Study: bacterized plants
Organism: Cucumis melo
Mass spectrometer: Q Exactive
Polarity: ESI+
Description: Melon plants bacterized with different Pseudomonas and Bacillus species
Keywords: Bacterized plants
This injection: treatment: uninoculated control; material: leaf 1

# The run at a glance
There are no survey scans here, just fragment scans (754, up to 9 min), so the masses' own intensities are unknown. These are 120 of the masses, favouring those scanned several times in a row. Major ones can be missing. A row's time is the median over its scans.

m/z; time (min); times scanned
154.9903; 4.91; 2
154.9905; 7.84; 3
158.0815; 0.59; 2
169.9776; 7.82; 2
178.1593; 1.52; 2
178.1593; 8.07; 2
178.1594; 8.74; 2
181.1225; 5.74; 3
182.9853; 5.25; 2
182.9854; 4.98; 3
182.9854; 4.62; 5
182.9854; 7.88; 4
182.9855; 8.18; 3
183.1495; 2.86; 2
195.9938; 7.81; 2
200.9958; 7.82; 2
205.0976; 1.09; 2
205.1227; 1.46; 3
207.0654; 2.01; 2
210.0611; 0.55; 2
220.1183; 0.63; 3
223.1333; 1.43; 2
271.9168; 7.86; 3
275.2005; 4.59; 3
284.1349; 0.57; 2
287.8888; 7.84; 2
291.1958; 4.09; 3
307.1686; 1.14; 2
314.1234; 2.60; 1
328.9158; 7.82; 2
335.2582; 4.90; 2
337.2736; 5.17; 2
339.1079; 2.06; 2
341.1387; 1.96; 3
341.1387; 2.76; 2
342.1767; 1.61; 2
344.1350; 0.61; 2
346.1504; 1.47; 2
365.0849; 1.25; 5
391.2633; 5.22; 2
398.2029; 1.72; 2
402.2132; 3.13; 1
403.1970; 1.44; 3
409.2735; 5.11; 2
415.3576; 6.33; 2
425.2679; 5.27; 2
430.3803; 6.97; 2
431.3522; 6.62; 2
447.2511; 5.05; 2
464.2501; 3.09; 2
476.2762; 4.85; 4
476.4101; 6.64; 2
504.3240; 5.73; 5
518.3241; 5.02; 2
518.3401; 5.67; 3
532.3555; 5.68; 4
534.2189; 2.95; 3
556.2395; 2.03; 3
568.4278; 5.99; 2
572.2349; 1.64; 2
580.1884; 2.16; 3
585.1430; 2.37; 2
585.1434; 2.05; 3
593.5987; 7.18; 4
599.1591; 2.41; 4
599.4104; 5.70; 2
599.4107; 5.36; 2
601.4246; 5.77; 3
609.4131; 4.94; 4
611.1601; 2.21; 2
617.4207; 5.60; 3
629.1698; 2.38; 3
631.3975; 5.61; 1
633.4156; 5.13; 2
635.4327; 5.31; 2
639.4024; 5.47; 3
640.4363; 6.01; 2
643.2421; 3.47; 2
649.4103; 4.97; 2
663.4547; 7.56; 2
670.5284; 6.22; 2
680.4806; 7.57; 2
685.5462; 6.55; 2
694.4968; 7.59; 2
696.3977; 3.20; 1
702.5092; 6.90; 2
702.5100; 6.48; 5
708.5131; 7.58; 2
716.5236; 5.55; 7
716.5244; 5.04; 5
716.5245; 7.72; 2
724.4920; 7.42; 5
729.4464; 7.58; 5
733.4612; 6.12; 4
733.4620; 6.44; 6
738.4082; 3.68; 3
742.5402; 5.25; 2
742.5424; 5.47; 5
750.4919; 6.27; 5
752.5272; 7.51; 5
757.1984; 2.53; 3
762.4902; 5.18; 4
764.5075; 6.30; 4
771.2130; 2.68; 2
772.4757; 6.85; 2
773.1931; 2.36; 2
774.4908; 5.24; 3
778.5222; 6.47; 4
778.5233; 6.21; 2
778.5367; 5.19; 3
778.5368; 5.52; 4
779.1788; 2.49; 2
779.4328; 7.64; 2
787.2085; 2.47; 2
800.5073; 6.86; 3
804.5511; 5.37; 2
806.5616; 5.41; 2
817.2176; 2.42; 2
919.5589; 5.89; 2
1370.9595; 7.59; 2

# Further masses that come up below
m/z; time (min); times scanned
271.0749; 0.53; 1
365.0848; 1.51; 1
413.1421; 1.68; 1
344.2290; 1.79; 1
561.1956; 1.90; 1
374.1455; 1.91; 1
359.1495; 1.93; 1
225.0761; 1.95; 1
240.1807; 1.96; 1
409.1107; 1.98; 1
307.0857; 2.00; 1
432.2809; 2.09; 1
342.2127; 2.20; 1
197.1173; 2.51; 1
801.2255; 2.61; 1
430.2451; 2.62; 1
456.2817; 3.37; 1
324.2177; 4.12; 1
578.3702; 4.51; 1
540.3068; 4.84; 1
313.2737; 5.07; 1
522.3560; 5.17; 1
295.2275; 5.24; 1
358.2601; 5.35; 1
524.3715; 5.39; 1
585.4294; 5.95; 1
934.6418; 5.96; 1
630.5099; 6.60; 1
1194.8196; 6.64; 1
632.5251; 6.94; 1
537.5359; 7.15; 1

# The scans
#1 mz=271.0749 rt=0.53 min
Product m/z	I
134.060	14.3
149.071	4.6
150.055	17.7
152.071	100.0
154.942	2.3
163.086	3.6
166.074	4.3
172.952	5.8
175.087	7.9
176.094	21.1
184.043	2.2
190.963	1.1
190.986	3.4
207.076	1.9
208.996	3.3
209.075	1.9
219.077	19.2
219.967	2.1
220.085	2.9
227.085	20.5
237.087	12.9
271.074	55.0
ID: [M+H]+ of C11H14N2O4S; best candidate, uncertain: Cc1ncc(CO)c(C2NC(C(=O)O)CS2)c1O. Estimated probability 0.55. Class: Carboxylic acids and derivatives.
Assigned peaks:
  134.060 C8H8NO+ loss of C3H7NO3S
  149.071 C8H9N2O+ loss of C3H6O3S
  150.055 C8H8NO2+ loss of C3H7NO2S
  152.071 C8H10NO2+ loss of C3H5NO2S
  175.087 C10H11N2O+ loss of CH4O3S
  176.094 C10H12N2O+•
  219.077 C11H11N2O3+
  227.085 C10H15N2O2S+ loss of CO2
  237.087 C11H13N2O4+ loss of H2S
  271.074 C11H15N2O4S+ precursor
Structure candidates for C11H14N2O4S [M+H]+, most likely first:
  Cc1ncc(CO)c(C2NC(C(=O)O)CS2)c1O: 0.55
  Cc1ncc(CO)c(C=NC(CS)C(=O)O)c1O (in silico): 0.07
  not listed: 0.38

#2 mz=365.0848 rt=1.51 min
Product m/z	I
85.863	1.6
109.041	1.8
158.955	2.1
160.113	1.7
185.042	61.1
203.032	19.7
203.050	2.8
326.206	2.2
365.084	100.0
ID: Likely Caffeic acid hexoside, O=C(C=Cc1ccc(O)c(O)c1)OC1OC(CO)C(O)C(O)C1O or a close isomer (C15H18O9, [M+Na]+). Estimated probability 0.70.
Assigned peaks:
  185.042 C6H10NaO5+ loss of C9H8O4
  203.032 C9H8NaO4+ loss of C6H10O5
  365.084 C15H18NaO9+ precursor
Structure candidates for C15H18O9 [M+Na]+, most likely first:
  Caffeic acid hexoside, O=C(C=Cc1ccc(O)c(O)c1)OC1OC(CO)C(O)C(O)C1O: 0.32
  Glucocaffeic acid, O=C(O)C=Cc1ccc(OC2OC(CO)C(O)C(O)C2O)c(O)c1: 0.06
  Caffeic acid 3-glucoside, O=C(O)C=Cc1ccc(O)c(OC2OC(CO)C(O)C(O)C2O)c1: 0.05
  O=C(O)C(=Cc1ccc(O)cc1)OC1OC(CO)C(O)C(O)C1O: 0.04
  not listed: 0.53

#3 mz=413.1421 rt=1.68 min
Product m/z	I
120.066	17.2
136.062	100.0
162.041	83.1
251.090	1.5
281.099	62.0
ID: Likely N6-Threonylcarbamoyladenosine, CC(O)C(NC(=O)Nc1ncnc2c1ncn2C1OC(CO)C(O)C1O)C(=O)O (C15H20N6O8, [M+H]+). Estimated probability 0.76. Class: Purine nucleosides.
Assigned peaks:
  120.066 C4H10NO3+
  136.062 C5H6N5+ protonated adenine
  162.041 C6H4N5O+
  281.099 C10H13N6O4+ loss of C5H8O4
Structure candidates for C15H20N6O8 [M+H]+, most likely first:
  N6-Threonylcarbamoyladenosine, CC(O)C(NC(=O)Nc1ncnc2c1ncn2C1OC(CO)C(O)C1O)C(=O)O: 0.76
  not listed: 0.24

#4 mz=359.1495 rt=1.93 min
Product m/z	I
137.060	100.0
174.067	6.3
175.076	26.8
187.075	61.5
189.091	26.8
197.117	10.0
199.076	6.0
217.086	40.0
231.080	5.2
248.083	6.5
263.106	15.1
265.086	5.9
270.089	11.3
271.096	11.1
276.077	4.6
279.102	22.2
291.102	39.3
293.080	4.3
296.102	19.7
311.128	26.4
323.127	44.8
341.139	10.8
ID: Formula C20H22O6, ion [M+H]+. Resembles pinoresinol (COc1cc(C2OCC3C(c4ccc(O)c(OC)c4)OCC23)ccc1O) but not peak for peak; possibly an isomer. Class: Lignans, neolignans and related compounds / Furanoid lignans.
Assigned peaks:
  137.060 C8H9O2+
  175.076 C11H11O2+ loss of C9H12O4
  187.075 C12H11O2+ loss of C8H12O4
  189.091 C12H13O2+ loss of C8H10O4
  199.076 C13H11O2+ loss of C7H12O4
  217.086 C13H13O3+ loss of C7H10O3
  231.080 C17H11O+
  263.106 C18H15O2+
  265.086 C17H13O3+
  270.089 C16H14O4+•
  271.096 C16H15O4+ loss of C4H8O2
  279.102 C18H15O3+
  291.102 C19H15O3+
  293.080 C18H13O4+
  311.128 C19H19O4+ loss of CH4O2
  323.127 C20H19O4+ loss of 2 H2O
  341.139 C20H21O5+ loss of H2O

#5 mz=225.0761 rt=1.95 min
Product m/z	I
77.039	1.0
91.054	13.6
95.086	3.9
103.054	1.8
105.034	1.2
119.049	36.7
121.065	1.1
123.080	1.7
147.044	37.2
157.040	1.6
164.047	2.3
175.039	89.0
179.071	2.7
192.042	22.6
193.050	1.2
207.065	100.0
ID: Level 2: Sinapic acid | C11H12O5 | [M+H]+ | COc1cc(C=CC(=O)O)cc(OC)c1O. Class: Cinnamic acids and derivatives.
Assigned peaks:
  91.054 C7H7+ benzyl/tropylium
  103.054 C8H7+ loss of C3H6O5
  119.049 C8H7O+ loss of C3H6O4
  147.044 C9H7O2+ coumaroyl acylium
  175.039 C10H7O3+
  179.071 C10H11O3+ loss of CH2O2
  192.042 C10H8O4+•
  207.065 C11H11O4+ loss of H2O

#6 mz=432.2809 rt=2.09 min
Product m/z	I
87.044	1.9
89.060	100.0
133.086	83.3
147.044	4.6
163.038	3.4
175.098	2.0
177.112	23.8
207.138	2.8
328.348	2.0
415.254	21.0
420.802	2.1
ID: Likely Nonaethylene glycol, OCCOCCOCCOCCOCCOCCOCCOCCOCCO (C18H38O10, [M+NH4]+). Estimated probability 0.88. Class: Organooxygen compounds.
Assigned peaks:
  89.060 C4H9O2+
  133.086 C6H13O3+
  147.044 C9H7O2+
  177.112 C8H17O4+
  415.254 C18H39O10+ loss of NH3
Structure candidates for C18H38O10 [M+NH4]+, most likely first:
  Nonaethylene glycol, OCCOCCOCCOCCOCCOCCOCCOCCOCCO: 0.88
  not listed: 0.12

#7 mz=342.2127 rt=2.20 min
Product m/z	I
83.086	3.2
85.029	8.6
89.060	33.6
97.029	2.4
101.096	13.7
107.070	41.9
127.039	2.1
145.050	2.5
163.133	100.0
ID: Likely CCCCOCCOCCOC1OC(CO)C(O)C(O)C1O or a close isomer (C14H28O8, [M+NH4]+). Estimated probability 0.74. Class: Organooxygen compounds.
Assigned peaks:
  85.029 C4H5O2+
  89.060 C4H9O2+
  101.096 C6H13O+
  107.070 C4H11O3+
  163.133 C8H19O3+ loss of C6H13NO5

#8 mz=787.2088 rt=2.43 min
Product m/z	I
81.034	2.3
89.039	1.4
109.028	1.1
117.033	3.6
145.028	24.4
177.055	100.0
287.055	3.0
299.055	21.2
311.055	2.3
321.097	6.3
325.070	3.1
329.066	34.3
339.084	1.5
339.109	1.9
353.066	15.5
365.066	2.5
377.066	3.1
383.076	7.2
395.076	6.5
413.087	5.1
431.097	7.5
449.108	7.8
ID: [M+H]+ of C37H38O19: COc1cc(C=CC(=O)OCC2OC(OC3C(c4c(O)cc5oc(-c6ccc(O)c(O)c6)cc(=O)c5c4O)OC(CO)C(O)C3O)C(O)C(O)C2O)ccc1O, or an isomer much like it. Estimated probability 0.99. Class: Flavonoids.
Assigned peaks:
  145.028 C9H5O2+
  177.055 C10H9O3+
  299.055 C16H11O6+
  321.097 C16H17O7+
  329.066 C17H13O7+
  353.066 C19H13O7+
  383.076 C20H15O8+
  395.076 C21H15O8+
  413.087 C21H17O9+
  431.097 C21H19O10+
  449.108 C21H21O11+
Structure candidates for C37H38O19 [M+H]+, most likely first:
  COc1cc(C=CC(=O)OCC2OC(OC3C(c4c(O)cc5oc(-c6ccc(O)c(O)c6)cc(=O)c5c4O)OC(CO)C(O)C3O)C(O)C(O)C2O)ccc1O: 0.19
  7-O-(6-feruoylglucosyl)isoorientin, COc1cc(C=CC(=O)OCC2OC(Oc3cc4oc(-c5ccc(O)c(O)c5)cc(=O)c4c(O)c3C3OC(CO)C(O)C(O)C3O)C(O)C(O)C2O)ccc1O: 0.08
  not listed: 0.73

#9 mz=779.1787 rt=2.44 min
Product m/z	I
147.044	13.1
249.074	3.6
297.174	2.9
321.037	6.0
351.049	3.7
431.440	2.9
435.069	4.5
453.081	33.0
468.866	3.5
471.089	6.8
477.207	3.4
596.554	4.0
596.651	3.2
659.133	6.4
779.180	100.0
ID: [M+Na]+ of C36H36O18: Isoorientin 2''-[p-coumaroyl-(->6)-glucoside], O=C(C=Cc1ccc(O)cc1)OCC1OC(OC2C(c3c(O)cc4oc(-c5ccc(O)c(O)c5)cc(=O)c4c3O)OC(CO)C(O)C2O)C(O)C(O)C1O, or an isomer much like it. Estimated probability 0.95. Class: Flavonoids.
Assigned peaks:
  147.044 C9H7O2+
  249.074 C11H14NaO5+
  321.037 C16H10NaO6+
  351.049 C17H12NaO7+
  435.069 C21H16NaO9+
  471.089 C21H20NaO11+
  477.207 C32H29O4+
  779.180 C36H36NaO18+ precursor
Structure candidates for C36H36O18 [M+Na]+, most likely first:
  Isoorientin 2''-[p-coumaroyl-(->6)-glucoside], O=C(C=Cc1ccc(O)cc1)OCC1OC(OC2C(c3c(O)cc4oc(-c5ccc(O)c(O)c5)cc(=O)c4c3O)OC(CO)C(O)C2O)C(O)C(O)C1O: 0.25
  not listed: 0.75

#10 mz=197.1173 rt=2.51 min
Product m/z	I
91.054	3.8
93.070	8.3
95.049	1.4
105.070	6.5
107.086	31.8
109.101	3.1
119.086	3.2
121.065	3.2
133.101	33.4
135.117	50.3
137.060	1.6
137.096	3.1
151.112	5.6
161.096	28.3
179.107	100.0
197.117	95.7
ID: C11H16O3, seen as [M+H]+. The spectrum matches Loliolide, CC1(C)CC(O)CC2(C)OC(=O)C=C12 (MSI level 2). (Benzofurans).
Assigned peaks:
  91.054 C7H7+ loss of C4H10O3
  93.070 C7H9+ loss of C4H8O3
  95.049 C6H7O+ loss of C5H10O2
  105.070 C8H9+ loss of C3H8O3
  107.086 C8H11+ loss of C3H6O3
  109.101 C8H13+ loss of C3H4O3
  119.086 C9H11+ loss of C2H6O3
  121.065 C8H9O+ loss of C3H8O2
  133.101 C10H13+ loss of CH2O2 + H2O
  135.117 C10H15+ loss of CH2O3
  137.060 C8H9O2+ loss of C3H8O
  137.096 C9H13O+ loss of C2H4O2
  151.112 C10H15O+ loss of CH2O2
  161.096 C11H13O+ loss of 2 H2O
  179.107 C11H15O2+ loss of H2O
  197.117 C11H17O3+ precursor

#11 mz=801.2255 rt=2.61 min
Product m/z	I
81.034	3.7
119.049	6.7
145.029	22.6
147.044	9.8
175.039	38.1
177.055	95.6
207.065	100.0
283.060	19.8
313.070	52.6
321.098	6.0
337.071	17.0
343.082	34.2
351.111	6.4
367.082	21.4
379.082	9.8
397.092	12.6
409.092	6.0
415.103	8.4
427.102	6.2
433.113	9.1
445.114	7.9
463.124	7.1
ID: [M+H]+ of C38H40O19; a weak lead is 6'''-O-Sinapoylsaponarin, COc1cc(C=CC(=O)OCC2OC(Oc3cc4oc(-c5ccc(O)cc5)cc(=O)c4c(O)c3C3OC(CO)C(O)C(O)C3O)C(O)C(O)C2O)cc(OC)c1O or something close to it. Estimated probability 0.52. Class: Flavonoids.
Assigned peaks:
  119.049 C8H7O+
  145.029 C9H5O2+
  147.044 C9H7O2+
  175.039 C10H7O3+
  177.055 C10H9O3+
  207.065 C11H11O4+
  283.060 C16H11O5+
  313.070 C17H13O6+
  321.098 C16H17O7+
  337.071 C19H13O6+
  343.082 C18H15O7+
  367.082 C20H15O7+
  379.082 C21H15O7+
  397.092 C21H17O8+
  409.092 C22H17O8+
  415.103 C21H19O9+
  427.102 C22H19O9+
  433.113 C21H21O10+
  445.114 C22H21O10+
  463.124 C22H23O11+
Structure candidates for C38H40O19 [M+H]+, most likely first:
  6'''-O-Sinapoylsaponarin, COc1cc(C=CC(=O)OCC2OC(Oc3cc4oc(-c5ccc(O)cc5)cc(=O)c4c(O)c3C3OC(CO)C(O)C(O)C3O)C(O)C(O)C2O)cc(OC)c1O: 0.15
  2''-O-(6-sinapoylglucosyl)isovitexin, COc1cc(C=CC(=O)OCC2OC(OC3C(c4c(O)cc5oc(-c6ccc(O)cc6)cc(=O)c5c4O)OC(CO)C(O)C3O)C(O)C(O)C2O)cc(OC)c1O: 0.09
  not listed: 0.76

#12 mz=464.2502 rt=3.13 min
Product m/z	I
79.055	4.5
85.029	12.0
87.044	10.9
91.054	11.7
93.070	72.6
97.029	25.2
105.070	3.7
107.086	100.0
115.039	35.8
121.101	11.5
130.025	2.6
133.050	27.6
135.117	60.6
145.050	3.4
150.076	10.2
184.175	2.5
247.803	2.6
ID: Level 3: C21H34O10 | [M+NH4]+ | CC1(C)C2CC=C(COC3OC(COC4OCC(O)(CO)C4O)C(O)C(O)C3O)C1C2 or isomer. Belongs to Lipids and lipid-like molecules > Prenol lipids.
Assigned peaks:
  79.055 C6H7+
  85.029 C4H5O2+
  87.044 C4H7O2+
  91.054 C7H7+
  93.070 C7H9+
  97.029 C5H5O2+
  105.070 C8H9+
  107.086 C8H11+
  115.039 C5H7O3+
  133.050 C5H9O4+
  135.117 C10H15+
  145.050 C6H9O4+
  150.076 C5H12NO4+

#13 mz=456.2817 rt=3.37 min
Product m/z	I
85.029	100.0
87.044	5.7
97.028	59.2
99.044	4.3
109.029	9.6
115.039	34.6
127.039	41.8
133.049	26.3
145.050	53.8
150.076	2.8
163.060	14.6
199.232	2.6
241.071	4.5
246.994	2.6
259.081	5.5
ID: [M+NH4]+ of C20H38O10; a weak lead is CCCCCCCCOC1OC(COC2OC(C)C(O)C(O)C2O)C(O)C(O)C1O or something close to it. Estimated probability 0.52. Class: Fatty Acyls.
Assigned peaks:
  85.029 C4H5O2+
  87.044 C4H7O2+
  97.028 C5H5O2+
  99.044 C5H7O2+
  109.029 C6H5O2+
  115.039 C5H7O3+
  127.039 C6H7O3+
  133.049 C5H9O4+
  145.050 C6H9O4+
  163.060 C6H11O5+
  241.071 C11H13O6+

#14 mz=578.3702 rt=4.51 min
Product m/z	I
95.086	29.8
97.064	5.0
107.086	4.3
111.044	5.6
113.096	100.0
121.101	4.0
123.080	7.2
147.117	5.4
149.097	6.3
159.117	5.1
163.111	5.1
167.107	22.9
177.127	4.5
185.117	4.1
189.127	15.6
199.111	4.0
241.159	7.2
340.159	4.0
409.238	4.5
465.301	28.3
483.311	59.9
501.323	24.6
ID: Formula C32H48O8, ion [M+NH4]+. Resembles Dihydrocucurbitacin b (CC(=O)OC(C)(C)CCC(=O)C(C)(O)C1C(O)CC2(C)C3CC=C4C(CC(O)C(=O)C4(C)C)C3(C)C(=O)CC12C) but not peak for peak; possibly an isomer. Compound class: Steroids and steroid derivatives.
Assigned peaks:
  113.096 C7H13O+
  167.107 C10H15O2+
  185.117 C10H17O3+
  189.127 C13H17O+
  465.301 C30H41O4+
  483.311 C30H43O5+
  501.323 C30H45O6+ loss of C2H7NO2

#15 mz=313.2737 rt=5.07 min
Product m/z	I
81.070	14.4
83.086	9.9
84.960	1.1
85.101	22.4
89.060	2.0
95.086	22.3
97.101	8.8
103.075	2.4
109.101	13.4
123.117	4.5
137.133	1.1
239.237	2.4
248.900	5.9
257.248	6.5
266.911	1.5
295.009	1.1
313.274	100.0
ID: Likely the lipid MG 16:0 (C19H38O4, [M+H-H2O]+). Estimated probability 0.83.
Assigned peaks:
  81.070 C6H9+
  83.086 C6H11+
  85.101 C6H13+
  95.086 C7H11+
  97.101 C7H13+
  103.075 C5H11O2+
  109.101 C8H13+
  123.117 C9H15+ loss of C10H22O3
  137.133 C10H17+ loss of C9H20O3
  239.237 C16H31O+ loss of C3H6O2
  257.248 C16H33O2+ loss of C3H4O
  313.274 C19H37O3+ precursor

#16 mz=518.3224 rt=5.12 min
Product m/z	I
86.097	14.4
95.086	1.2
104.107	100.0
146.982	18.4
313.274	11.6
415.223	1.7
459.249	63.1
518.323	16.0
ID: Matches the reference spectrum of LPC 16:0: C24H50NO7P, ion [M+Na]+. (lysophosphatidylcholine).
Assigned peaks:
  86.097 C5H12N+
  95.086 C7H11+
  104.107 C5H14NO+
  146.982 C2H5NaO4P+
  313.274 C19H37O3+
  415.223 C19H37NaO6P+ loss of C5H13NO
  459.249 C21H41NaO7P+ loss of C3H9N
  518.323 C24H50NNaO7P+ precursor

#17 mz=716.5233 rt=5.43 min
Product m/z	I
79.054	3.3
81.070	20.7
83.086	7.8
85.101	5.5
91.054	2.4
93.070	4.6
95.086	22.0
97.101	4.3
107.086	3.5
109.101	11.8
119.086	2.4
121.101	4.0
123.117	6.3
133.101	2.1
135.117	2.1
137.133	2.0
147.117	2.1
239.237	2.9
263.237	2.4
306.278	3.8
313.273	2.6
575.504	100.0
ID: PE 34:2, C39H74NO8P, [M+H]+; phosphatidylethanolamine by its class-specific fragments.
Assigned peaks:
  81.070 C6H9+
  83.086 C6H11+
  85.101 C6H13+
  93.070 C7H9+
  95.086 C7H11+
  97.101 C7H13+
  109.101 C8H13+
  123.117 C9H15+
  575.504 C37H67O4+ loss of C2H8NO4P

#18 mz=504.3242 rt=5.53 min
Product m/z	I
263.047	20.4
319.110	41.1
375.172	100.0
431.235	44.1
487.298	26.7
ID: [M+NH4]+ of C29H43O4P; best candidate, uncertain: CC(C)(C)c1cc2c(c(C(C)(C)C)c1)OP(=O)(O)Oc1c(cc(C(C)(C)C)cc1C(C)(C)C)C2. Estimated probability 0.63.
Assigned peaks:
  263.047 C13H12O4P+
  319.110 C17H20O4P+ loss of C12H27N
  375.172 C21H28O4P+ loss of C8H19N
  431.235 C25H36O4P+ loss of C4H11N
  487.298 C29H44O4P+ loss of NH3
Structure candidates for C29H43O4P [M+NH4]+, most likely first:
  CC(C)(C)c1cc2c(c(C(C)(C)C)c1)OP(=O)(O)Oc1c(cc(C(C)(C)C)cc1C(C)(C)C)C2: 0.63
  not listed: 0.37

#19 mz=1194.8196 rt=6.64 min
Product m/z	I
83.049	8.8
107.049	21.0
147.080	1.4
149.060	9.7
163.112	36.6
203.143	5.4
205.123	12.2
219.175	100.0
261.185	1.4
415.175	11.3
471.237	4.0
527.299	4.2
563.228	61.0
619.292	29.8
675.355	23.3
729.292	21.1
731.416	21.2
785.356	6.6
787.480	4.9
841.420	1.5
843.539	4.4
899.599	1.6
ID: Likely Antioxidant 1010, CC(C)(C)c1cc(CCC(=O)OCC(COC(=O)CCc2cc(C(C)(C)C)c(O)c(C(C)(C)C)c2)(COC(=O)CCc2cc(C(C)(C)C)c(O)c(C(C)(C)C)c2)COC(=O)CCc2cc(C(C)(C)C)c(O)c(C(C)(C)C)c2)cc(C(C)(C)C)c1O (C73H108O12, [M+NH4]+). Estimated probability 0.85.
Assigned peaks:
  83.049 C5H7O+
  107.049 C7H7O+ hydroxybenzyl
  149.060 C9H9O2+
  163.112 C11H15O+
  203.143 C14H19O+
  205.123 C13H17O2+
  219.175 C15H23O+
  415.175 C23H27O7+
  471.237 C27H35O7+
  675.355 C40H51O9+
  729.292 C41H45O12+
  731.416 C44H59O9+
  785.356 C45H53O12+
  787.480 C48H67O9+
  843.539 C52H75O9+
Structure candidates for C73H108O12 [M+NH4]+, most likely first:
  Antioxidant 1010, CC(C)(C)c1cc(CCC(=O)OCC(COC(=O)CCc2cc(C(C)(C)C)c(O)c(C(C)(C)C)c2)(COC(=O)CCc2cc(C(C)(C)C)c(O)c(C(C)(C)C)c2)COC(=O)CCc2cc(C(C)(C)C)c(O)c(C(C)(C)C)c2)cc(C(C)(C)C)c1O: 0.85
  not listed: 0.15

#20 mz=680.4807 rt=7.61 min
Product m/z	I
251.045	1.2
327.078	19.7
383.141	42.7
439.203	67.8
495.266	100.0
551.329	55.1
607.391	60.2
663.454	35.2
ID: Likely Tris(2,4-di-tert-butylphenyl)phosphate, CC(C)(C)c1ccc(OP(=O)(Oc2ccc(C(C)(C)C)cc2C(C)(C)C)Oc2ccc(C(C)(C)C)cc2C(C)(C)C)c(C(C)(C)C)c1 (C42H63O4P, [M+NH4]+). Estimated probability 0.84. Class: Organic phosphoric acids and derivatives.
Assigned peaks:
  327.078 C18H16O4P+
  383.141 C22H24O4P+
  439.203 C26H32O4P+
  495.266 C30H40O4P+ loss of C12H27N
  551.329 C34H48O4P+ loss of C8H19N
  607.391 C38H56O4P+ loss of C4H11N
  663.454 C42H64O4P+ loss of NH3
Structure candidates for C42H63O4P [M+NH4]+, most likely first:
  Tris(2,4-di-tert-butylphenyl)phosphate, CC(C)(C)c1ccc(OP(=O)(Oc2ccc(C(C)(C)C)cc2C(C)(C)C)Oc2ccc(C(C)(C)C)cc2C(C)(C)C)c(C(C)(C)C)c1: 0.84
  not listed: 0.16

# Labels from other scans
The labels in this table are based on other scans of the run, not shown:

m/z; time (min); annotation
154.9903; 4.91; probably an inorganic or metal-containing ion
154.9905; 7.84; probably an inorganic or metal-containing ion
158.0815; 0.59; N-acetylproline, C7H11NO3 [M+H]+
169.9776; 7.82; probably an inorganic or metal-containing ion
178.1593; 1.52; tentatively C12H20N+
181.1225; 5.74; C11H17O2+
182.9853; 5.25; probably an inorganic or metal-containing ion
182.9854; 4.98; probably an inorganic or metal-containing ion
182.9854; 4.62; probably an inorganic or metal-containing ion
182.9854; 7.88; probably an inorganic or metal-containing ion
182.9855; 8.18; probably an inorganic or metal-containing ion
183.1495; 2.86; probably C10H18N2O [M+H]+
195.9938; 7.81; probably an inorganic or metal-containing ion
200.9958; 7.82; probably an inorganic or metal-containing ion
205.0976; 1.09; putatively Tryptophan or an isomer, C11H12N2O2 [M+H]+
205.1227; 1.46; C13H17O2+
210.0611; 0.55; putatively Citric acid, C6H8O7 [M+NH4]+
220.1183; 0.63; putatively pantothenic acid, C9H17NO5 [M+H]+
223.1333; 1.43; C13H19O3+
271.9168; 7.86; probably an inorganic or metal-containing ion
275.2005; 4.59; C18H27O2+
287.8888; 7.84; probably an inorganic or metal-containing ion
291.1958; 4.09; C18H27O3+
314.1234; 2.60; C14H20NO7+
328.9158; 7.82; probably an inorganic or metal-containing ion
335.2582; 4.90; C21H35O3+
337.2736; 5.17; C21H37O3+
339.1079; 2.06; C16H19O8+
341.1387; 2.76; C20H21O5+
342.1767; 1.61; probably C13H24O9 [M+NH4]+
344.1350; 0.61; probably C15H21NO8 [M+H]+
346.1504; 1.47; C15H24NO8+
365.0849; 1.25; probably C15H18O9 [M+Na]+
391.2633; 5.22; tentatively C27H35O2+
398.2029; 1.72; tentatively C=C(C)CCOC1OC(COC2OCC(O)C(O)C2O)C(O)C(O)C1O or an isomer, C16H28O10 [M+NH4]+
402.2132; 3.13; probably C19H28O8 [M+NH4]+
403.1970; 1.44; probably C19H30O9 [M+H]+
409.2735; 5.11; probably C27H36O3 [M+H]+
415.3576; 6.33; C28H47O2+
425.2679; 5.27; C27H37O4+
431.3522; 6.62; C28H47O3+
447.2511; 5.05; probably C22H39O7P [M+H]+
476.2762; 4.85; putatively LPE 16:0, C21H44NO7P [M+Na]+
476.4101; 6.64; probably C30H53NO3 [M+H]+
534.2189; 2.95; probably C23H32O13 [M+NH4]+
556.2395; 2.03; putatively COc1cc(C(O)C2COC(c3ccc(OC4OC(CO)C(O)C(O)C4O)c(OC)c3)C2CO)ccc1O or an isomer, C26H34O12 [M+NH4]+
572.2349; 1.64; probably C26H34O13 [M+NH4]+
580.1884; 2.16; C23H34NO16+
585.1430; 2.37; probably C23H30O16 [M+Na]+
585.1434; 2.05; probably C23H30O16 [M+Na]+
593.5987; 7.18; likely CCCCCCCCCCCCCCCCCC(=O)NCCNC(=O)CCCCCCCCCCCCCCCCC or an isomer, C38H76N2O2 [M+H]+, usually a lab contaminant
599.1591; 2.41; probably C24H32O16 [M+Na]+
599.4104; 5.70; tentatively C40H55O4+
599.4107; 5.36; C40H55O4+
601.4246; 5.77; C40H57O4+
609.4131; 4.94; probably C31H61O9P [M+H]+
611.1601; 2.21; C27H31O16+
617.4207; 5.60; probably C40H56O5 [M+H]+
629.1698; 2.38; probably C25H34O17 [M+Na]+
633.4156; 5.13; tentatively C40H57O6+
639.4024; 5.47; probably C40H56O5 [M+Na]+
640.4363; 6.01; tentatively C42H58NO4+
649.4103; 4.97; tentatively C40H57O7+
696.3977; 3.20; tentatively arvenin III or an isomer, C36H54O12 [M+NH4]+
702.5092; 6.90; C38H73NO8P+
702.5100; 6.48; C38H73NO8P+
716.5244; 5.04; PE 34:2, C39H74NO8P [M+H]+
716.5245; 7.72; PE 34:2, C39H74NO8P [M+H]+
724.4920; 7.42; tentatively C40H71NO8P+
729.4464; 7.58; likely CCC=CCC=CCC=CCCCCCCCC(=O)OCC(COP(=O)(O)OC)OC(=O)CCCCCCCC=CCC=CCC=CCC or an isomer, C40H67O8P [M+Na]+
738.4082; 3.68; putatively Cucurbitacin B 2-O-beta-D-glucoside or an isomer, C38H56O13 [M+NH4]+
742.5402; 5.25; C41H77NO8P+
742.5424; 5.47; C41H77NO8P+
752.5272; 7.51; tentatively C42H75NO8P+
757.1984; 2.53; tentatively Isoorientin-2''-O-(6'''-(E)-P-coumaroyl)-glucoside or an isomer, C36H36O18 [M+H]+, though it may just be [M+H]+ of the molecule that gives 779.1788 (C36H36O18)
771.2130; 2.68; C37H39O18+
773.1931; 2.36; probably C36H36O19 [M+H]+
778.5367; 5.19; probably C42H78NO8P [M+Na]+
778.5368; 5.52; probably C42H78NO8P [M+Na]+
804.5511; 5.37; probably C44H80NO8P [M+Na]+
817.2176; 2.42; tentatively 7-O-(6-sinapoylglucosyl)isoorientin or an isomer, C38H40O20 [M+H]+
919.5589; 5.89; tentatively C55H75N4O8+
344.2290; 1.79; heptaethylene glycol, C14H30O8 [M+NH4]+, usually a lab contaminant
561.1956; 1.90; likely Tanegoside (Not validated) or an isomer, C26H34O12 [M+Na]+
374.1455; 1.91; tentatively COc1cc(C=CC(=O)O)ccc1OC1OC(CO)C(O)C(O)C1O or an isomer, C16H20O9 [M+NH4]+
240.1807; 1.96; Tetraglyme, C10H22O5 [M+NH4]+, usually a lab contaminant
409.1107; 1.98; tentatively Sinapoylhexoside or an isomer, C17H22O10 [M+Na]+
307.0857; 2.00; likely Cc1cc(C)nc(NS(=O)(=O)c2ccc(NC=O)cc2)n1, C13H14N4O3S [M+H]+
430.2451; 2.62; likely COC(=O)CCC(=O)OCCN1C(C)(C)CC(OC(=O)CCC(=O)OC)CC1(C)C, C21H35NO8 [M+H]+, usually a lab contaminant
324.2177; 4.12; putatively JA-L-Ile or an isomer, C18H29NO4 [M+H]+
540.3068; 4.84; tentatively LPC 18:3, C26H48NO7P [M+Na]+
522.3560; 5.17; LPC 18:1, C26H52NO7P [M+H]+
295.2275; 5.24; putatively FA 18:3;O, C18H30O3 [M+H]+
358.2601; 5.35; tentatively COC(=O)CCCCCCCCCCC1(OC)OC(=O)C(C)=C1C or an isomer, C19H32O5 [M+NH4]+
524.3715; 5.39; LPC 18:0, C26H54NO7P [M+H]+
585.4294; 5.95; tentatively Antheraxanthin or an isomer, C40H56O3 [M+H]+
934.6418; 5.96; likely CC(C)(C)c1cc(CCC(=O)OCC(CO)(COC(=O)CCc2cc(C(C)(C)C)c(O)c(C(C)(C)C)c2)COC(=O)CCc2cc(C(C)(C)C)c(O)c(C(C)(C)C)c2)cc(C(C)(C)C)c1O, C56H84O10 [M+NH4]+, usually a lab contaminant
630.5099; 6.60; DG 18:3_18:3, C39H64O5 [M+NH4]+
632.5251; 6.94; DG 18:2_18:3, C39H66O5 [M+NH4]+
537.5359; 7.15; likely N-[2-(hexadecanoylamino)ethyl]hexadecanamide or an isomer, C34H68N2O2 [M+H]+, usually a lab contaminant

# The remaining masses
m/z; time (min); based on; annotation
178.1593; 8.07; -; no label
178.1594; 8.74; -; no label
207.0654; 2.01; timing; probably [M+H-H2O]+ of the molecule that gives 225.0761 (putatively Sinapic acid)
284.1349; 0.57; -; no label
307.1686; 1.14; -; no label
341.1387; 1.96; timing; probably [M+H-H2O]+ of the molecule that gives 359.1495 (tentatively pinoresinol or an isomer)
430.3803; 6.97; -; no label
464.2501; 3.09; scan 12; tentatively CC1(C)C2CC=C(COC3OC(COC4OCC(O)(CO)C4O)C(O)C(O)C3O)C1C2 or an isomer, C21H34O10 [M+NH4]+
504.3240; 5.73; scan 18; tentatively CC(C)(C)c1cc2c(c(C(C)(C)C)c1)OP(=O)(O)Oc1c(cc(C(C)(C)C)cc1C(C)(C)C)C2, C29H43O4P [M+NH4]+, usually a lab contaminant
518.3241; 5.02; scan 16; putatively LPC 16:0, C24H50NO7P [M+Na]+
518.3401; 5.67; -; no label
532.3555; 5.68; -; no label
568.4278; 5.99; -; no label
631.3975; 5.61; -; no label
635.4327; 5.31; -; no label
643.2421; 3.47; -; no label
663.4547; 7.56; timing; probably [M+H]+ of the molecule that gives 680.4806 (likely Tris(2,4-di-tert-butylphenyl)phosphate), usually a lab contaminant
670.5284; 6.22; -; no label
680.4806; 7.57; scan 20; likely Tris(2,4-di-tert-butylphenyl)phosphate, C42H63O4P [M+NH4]+, usually a lab contaminant
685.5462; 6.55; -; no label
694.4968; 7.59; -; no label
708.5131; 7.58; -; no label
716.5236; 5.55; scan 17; PE 34:2, C39H74NO8P [M+H]+
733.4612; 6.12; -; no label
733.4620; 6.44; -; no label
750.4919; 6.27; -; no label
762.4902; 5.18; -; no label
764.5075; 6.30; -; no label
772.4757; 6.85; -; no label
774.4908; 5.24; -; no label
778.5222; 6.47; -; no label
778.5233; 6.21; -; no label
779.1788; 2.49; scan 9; Isoorientin 2''-[p-coumaroyl-(->6)-glucoside] or an isomer, C36H36O18 [M+Na]+
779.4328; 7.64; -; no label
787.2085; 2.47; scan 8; COc1cc(C=CC(=O)OCC2OC(OC3C(c4c(O)cc5oc(-c6ccc(O)c(O)c6)cc(=O)c5c4O)OC(CO)C(O)C3O)C(O)C(O)C2O)ccc1O or an isomer, C37H38O19 [M+H]+
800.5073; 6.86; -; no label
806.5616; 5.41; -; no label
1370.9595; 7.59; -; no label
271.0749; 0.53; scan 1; tentatively Cc1ncc(CO)c(C2NC(C(=O)O)CS2)c1O, C11H14N2O4S [M+H]+
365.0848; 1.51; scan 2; likely Caffeic acid hexoside or an isomer, C15H18O9 [M+Na]+
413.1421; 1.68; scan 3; likely N6-Threonylcarbamoyladenosine, C15H20N6O8 [M+H]+
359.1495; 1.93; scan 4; tentatively pinoresinol or an isomer, C20H22O6 [M+H]+
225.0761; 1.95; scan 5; putatively Sinapic acid, C11H12O5 [M+H]+
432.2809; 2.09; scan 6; likely Nonaethylene glycol, C18H38O10 [M+NH4]+, usually a lab contaminant
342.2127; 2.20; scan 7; likely CCCCOCCOCCOC1OC(CO)C(O)C(O)C1O or an isomer, C14H28O8 [M+NH4]+, usually a lab contaminant
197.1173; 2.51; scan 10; putatively Loliolide, C11H16O3 [M+H]+
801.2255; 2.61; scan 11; tentatively 6'''-O-Sinapoylsaponarin or an isomer, C38H40O19 [M+H]+
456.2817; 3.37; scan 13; tentatively CCCCCCCCOC1OC(COC2OC(C)C(O)C(O)C2O)C(O)C(O)C1O or an isomer, C20H38O10 [M+NH4]+
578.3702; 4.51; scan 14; tentatively Dihydrocucurbitacin b or an isomer, C32H48O8 [M+NH4]+
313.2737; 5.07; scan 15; likely MG 16:0, C19H38O4 [M+H-H2O]+
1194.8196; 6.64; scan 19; likely Antioxidant 1010, C73H108O12 [M+NH4]+, usually a lab contaminant

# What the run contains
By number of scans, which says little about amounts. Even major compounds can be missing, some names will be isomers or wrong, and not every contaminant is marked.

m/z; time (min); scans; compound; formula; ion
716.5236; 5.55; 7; PE 34:2; C39H74NO8P; [M+H]+
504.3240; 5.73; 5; tentatively CC(C)(C)c1cc2c(c(C(C)(C)C)c1)OP(=O)(O)Oc1c(cc(C(C)(C)C)cc1C(C)(C)C)C2, usually a lab contaminant; C29H43O4P; [M+NH4]+
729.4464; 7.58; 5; likely CCC=CCC=CCC=CCCCCCCCC(=O)OCC(COP(=O)(O)OC)OC(=O)CCCCCCCC=CCC=CCC=CCC or an isomer; C40H67O8P; [M+Na]+
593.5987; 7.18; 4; likely CCCCCCCCCCCCCCCCCC(=O)NCCNC(=O)CCCCCCCCCCCCCCCCC or an isomer, usually a lab contaminant; C38H76N2O2; [M+H]+
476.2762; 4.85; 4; putatively LPE 16:0; C21H44NO7P; [M+Na]+
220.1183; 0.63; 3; putatively pantothenic acid; C9H17NO5; [M+H]+
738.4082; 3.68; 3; putatively Cucurbitacin B 2-O-beta-D-glucoside or an isomer; C38H56O13; [M+NH4]+
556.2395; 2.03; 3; putatively COc1cc(C(O)C2COC(c3ccc(OC4OC(CO)C(O)C(O)C4O)c(OC)c3)C2CO)ccc1O or an isomer; C26H34O12; [M+NH4]+
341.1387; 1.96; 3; tentatively pinoresinol or an isomer; C20H22O6; probably [M+H-H2O]+
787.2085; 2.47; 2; COc1cc(C=CC(=O)OCC2OC(OC3C(c4c(O)cc5oc(-c6ccc(O)c(O)c6)cc(=O)c5c4O)OC(CO)C(O)C3O)C(O)C(O)C2O)ccc1O or an isomer; C37H38O19; [M+H]+
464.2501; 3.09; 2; tentatively CC1(C)C2CC=C(COC3OC(COC4OCC(O)(CO)C4O)C(O)C(O)C3O)C1C2 or an isomer; C21H34O10; [M+NH4]+
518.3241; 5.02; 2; putatively LPC 16:0; C24H50NO7P; [M+Na]+
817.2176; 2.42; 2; tentatively 7-O-(6-sinapoylglucosyl)isoorientin or an isomer; C38H40O20; [M+H]+
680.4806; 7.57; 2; likely Tris(2,4-di-tert-butylphenyl)phosphate, usually a lab contaminant; C42H63O4P; [M+NH4]+
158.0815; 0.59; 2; N-acetylproline; C7H11NO3; [M+H]+
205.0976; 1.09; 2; putatively Tryptophan or an isomer; C11H12N2O2; [M+H]+
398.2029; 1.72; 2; tentatively C=C(C)CCOC1OC(COC2OCC(O)C(O)C2O)C(O)C(O)C1O or an isomer; C16H28O10; [M+NH4]+
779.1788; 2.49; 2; Isoorientin 2''-[p-coumaroyl-(->6)-glucoside] or an isomer; C36H36O18; [M+Na]+
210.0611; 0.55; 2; putatively Citric acid; C6H8O7; [M+NH4]+
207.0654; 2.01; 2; putatively Sinapic acid; C11H12O5; probably [M+H-H2O]+
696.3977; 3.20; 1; tentatively arvenin III or an isomer; C36H54O12; [M+NH4]+
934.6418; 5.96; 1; likely CC(C)(C)c1cc(CCC(=O)OCC(CO)(COC(=O)CCc2cc(C(C)(C)C)c(O)c(C(C)(C)C)c2)COC(=O)CCc2cc(C(C)(C)C)c(O)c(C(C)(C)C)c2)cc(C(C)(C)C)c1O, usually a lab contaminant; C56H84O10; [M+NH4]+
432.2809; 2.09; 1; likely Nonaethylene glycol, usually a lab contaminant; C18H38O10; [M+NH4]+
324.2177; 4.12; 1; putatively JA-L-Ile or an isomer; C18H29NO4; [M+H]+
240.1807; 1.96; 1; Tetraglyme, usually a lab contaminant; C10H22O5; [M+NH4]+
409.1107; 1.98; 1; tentatively Sinapoylhexoside or an isomer; C17H22O10; [M+Na]+
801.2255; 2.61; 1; tentatively 6'''-O-Sinapoylsaponarin or an isomer; C38H40O19; [M+H]+
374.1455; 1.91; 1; tentatively COc1cc(C=CC(=O)O)ccc1OC1OC(CO)C(O)C(O)C1O or an isomer; C16H20O9; [M+NH4]+
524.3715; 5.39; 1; LPC 18:0; C26H54NO7P; [M+H]+
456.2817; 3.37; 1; tentatively CCCCCCCCOC1OC(COC2OC(C)C(O)C(O)C2O)C(O)C(O)C1O or an isomer; C20H38O10; [M+NH4]+
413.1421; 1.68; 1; likely N6-Threonylcarbamoyladenosine; C15H20N6O8; [M+H]+
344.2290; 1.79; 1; heptaethylene glycol, usually a lab contaminant; C14H30O8; [M+NH4]+
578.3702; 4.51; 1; tentatively Dihydrocucurbitacin b or an isomer; C32H48O8; [M+NH4]+
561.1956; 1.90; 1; likely Tanegoside (Not validated) or an isomer; C26H34O12; [M+Na]+
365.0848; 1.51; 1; likely Caffeic acid hexoside or an isomer; C15H18O9; [M+Na]+
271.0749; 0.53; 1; tentatively Cc1ncc(CO)c(C2NC(C(=O)O)CS2)c1O; C11H14N2O4S; [M+H]+
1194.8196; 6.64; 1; likely Antioxidant 1010, usually a lab contaminant; C73H108O12; [M+NH4]+
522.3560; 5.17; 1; LPC 18:1; C26H52NO7P; [M+H]+
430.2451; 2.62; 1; likely COC(=O)CCC(=O)OCCN1C(C)(C)CC(OC(=O)CCC(=O)OC)CC1(C)C, usually a lab contaminant; C21H35NO8; [M+H]+
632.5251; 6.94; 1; DG 18:2_18:3; C39H66O5; [M+NH4]+
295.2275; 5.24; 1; putatively FA 18:3;O; C18H30O3; [M+H]+
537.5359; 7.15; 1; likely N-[2-(hexadecanoylamino)ethyl]hexadecanamide or an isomer, usually a lab contaminant; C34H68N2O2; [M+H]+
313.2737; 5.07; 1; likely MG 16:0; C19H38O4; [M+H-H2O]+
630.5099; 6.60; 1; DG 18:3_18:3; C39H64O5; [M+NH4]+
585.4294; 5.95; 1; tentatively Antheraxanthin or an isomer; C40H56O3; [M+H]+
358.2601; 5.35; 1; tentatively COC(=O)CCCCCCCCCCC1(OC)OC(=O)C(C)=C1C or an isomer; C19H32O5; [M+NH4]+
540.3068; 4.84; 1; tentatively LPC 18:3; C26H48NO7P; [M+Na]+
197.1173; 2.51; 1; putatively Loliolide; C11H16O3; [M+H]+
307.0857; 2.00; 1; likely Cc1cc(C)nc(NS(=O)(=O)c2ccc(NC=O)cc2)n1; C13H14N4O3S; [M+H]+
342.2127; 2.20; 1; likely CCCCOCCOCCOC1OC(CO)C(O)C(O)C1O or an isomer, usually a lab contaminant; C14H28O8; [M+NH4]+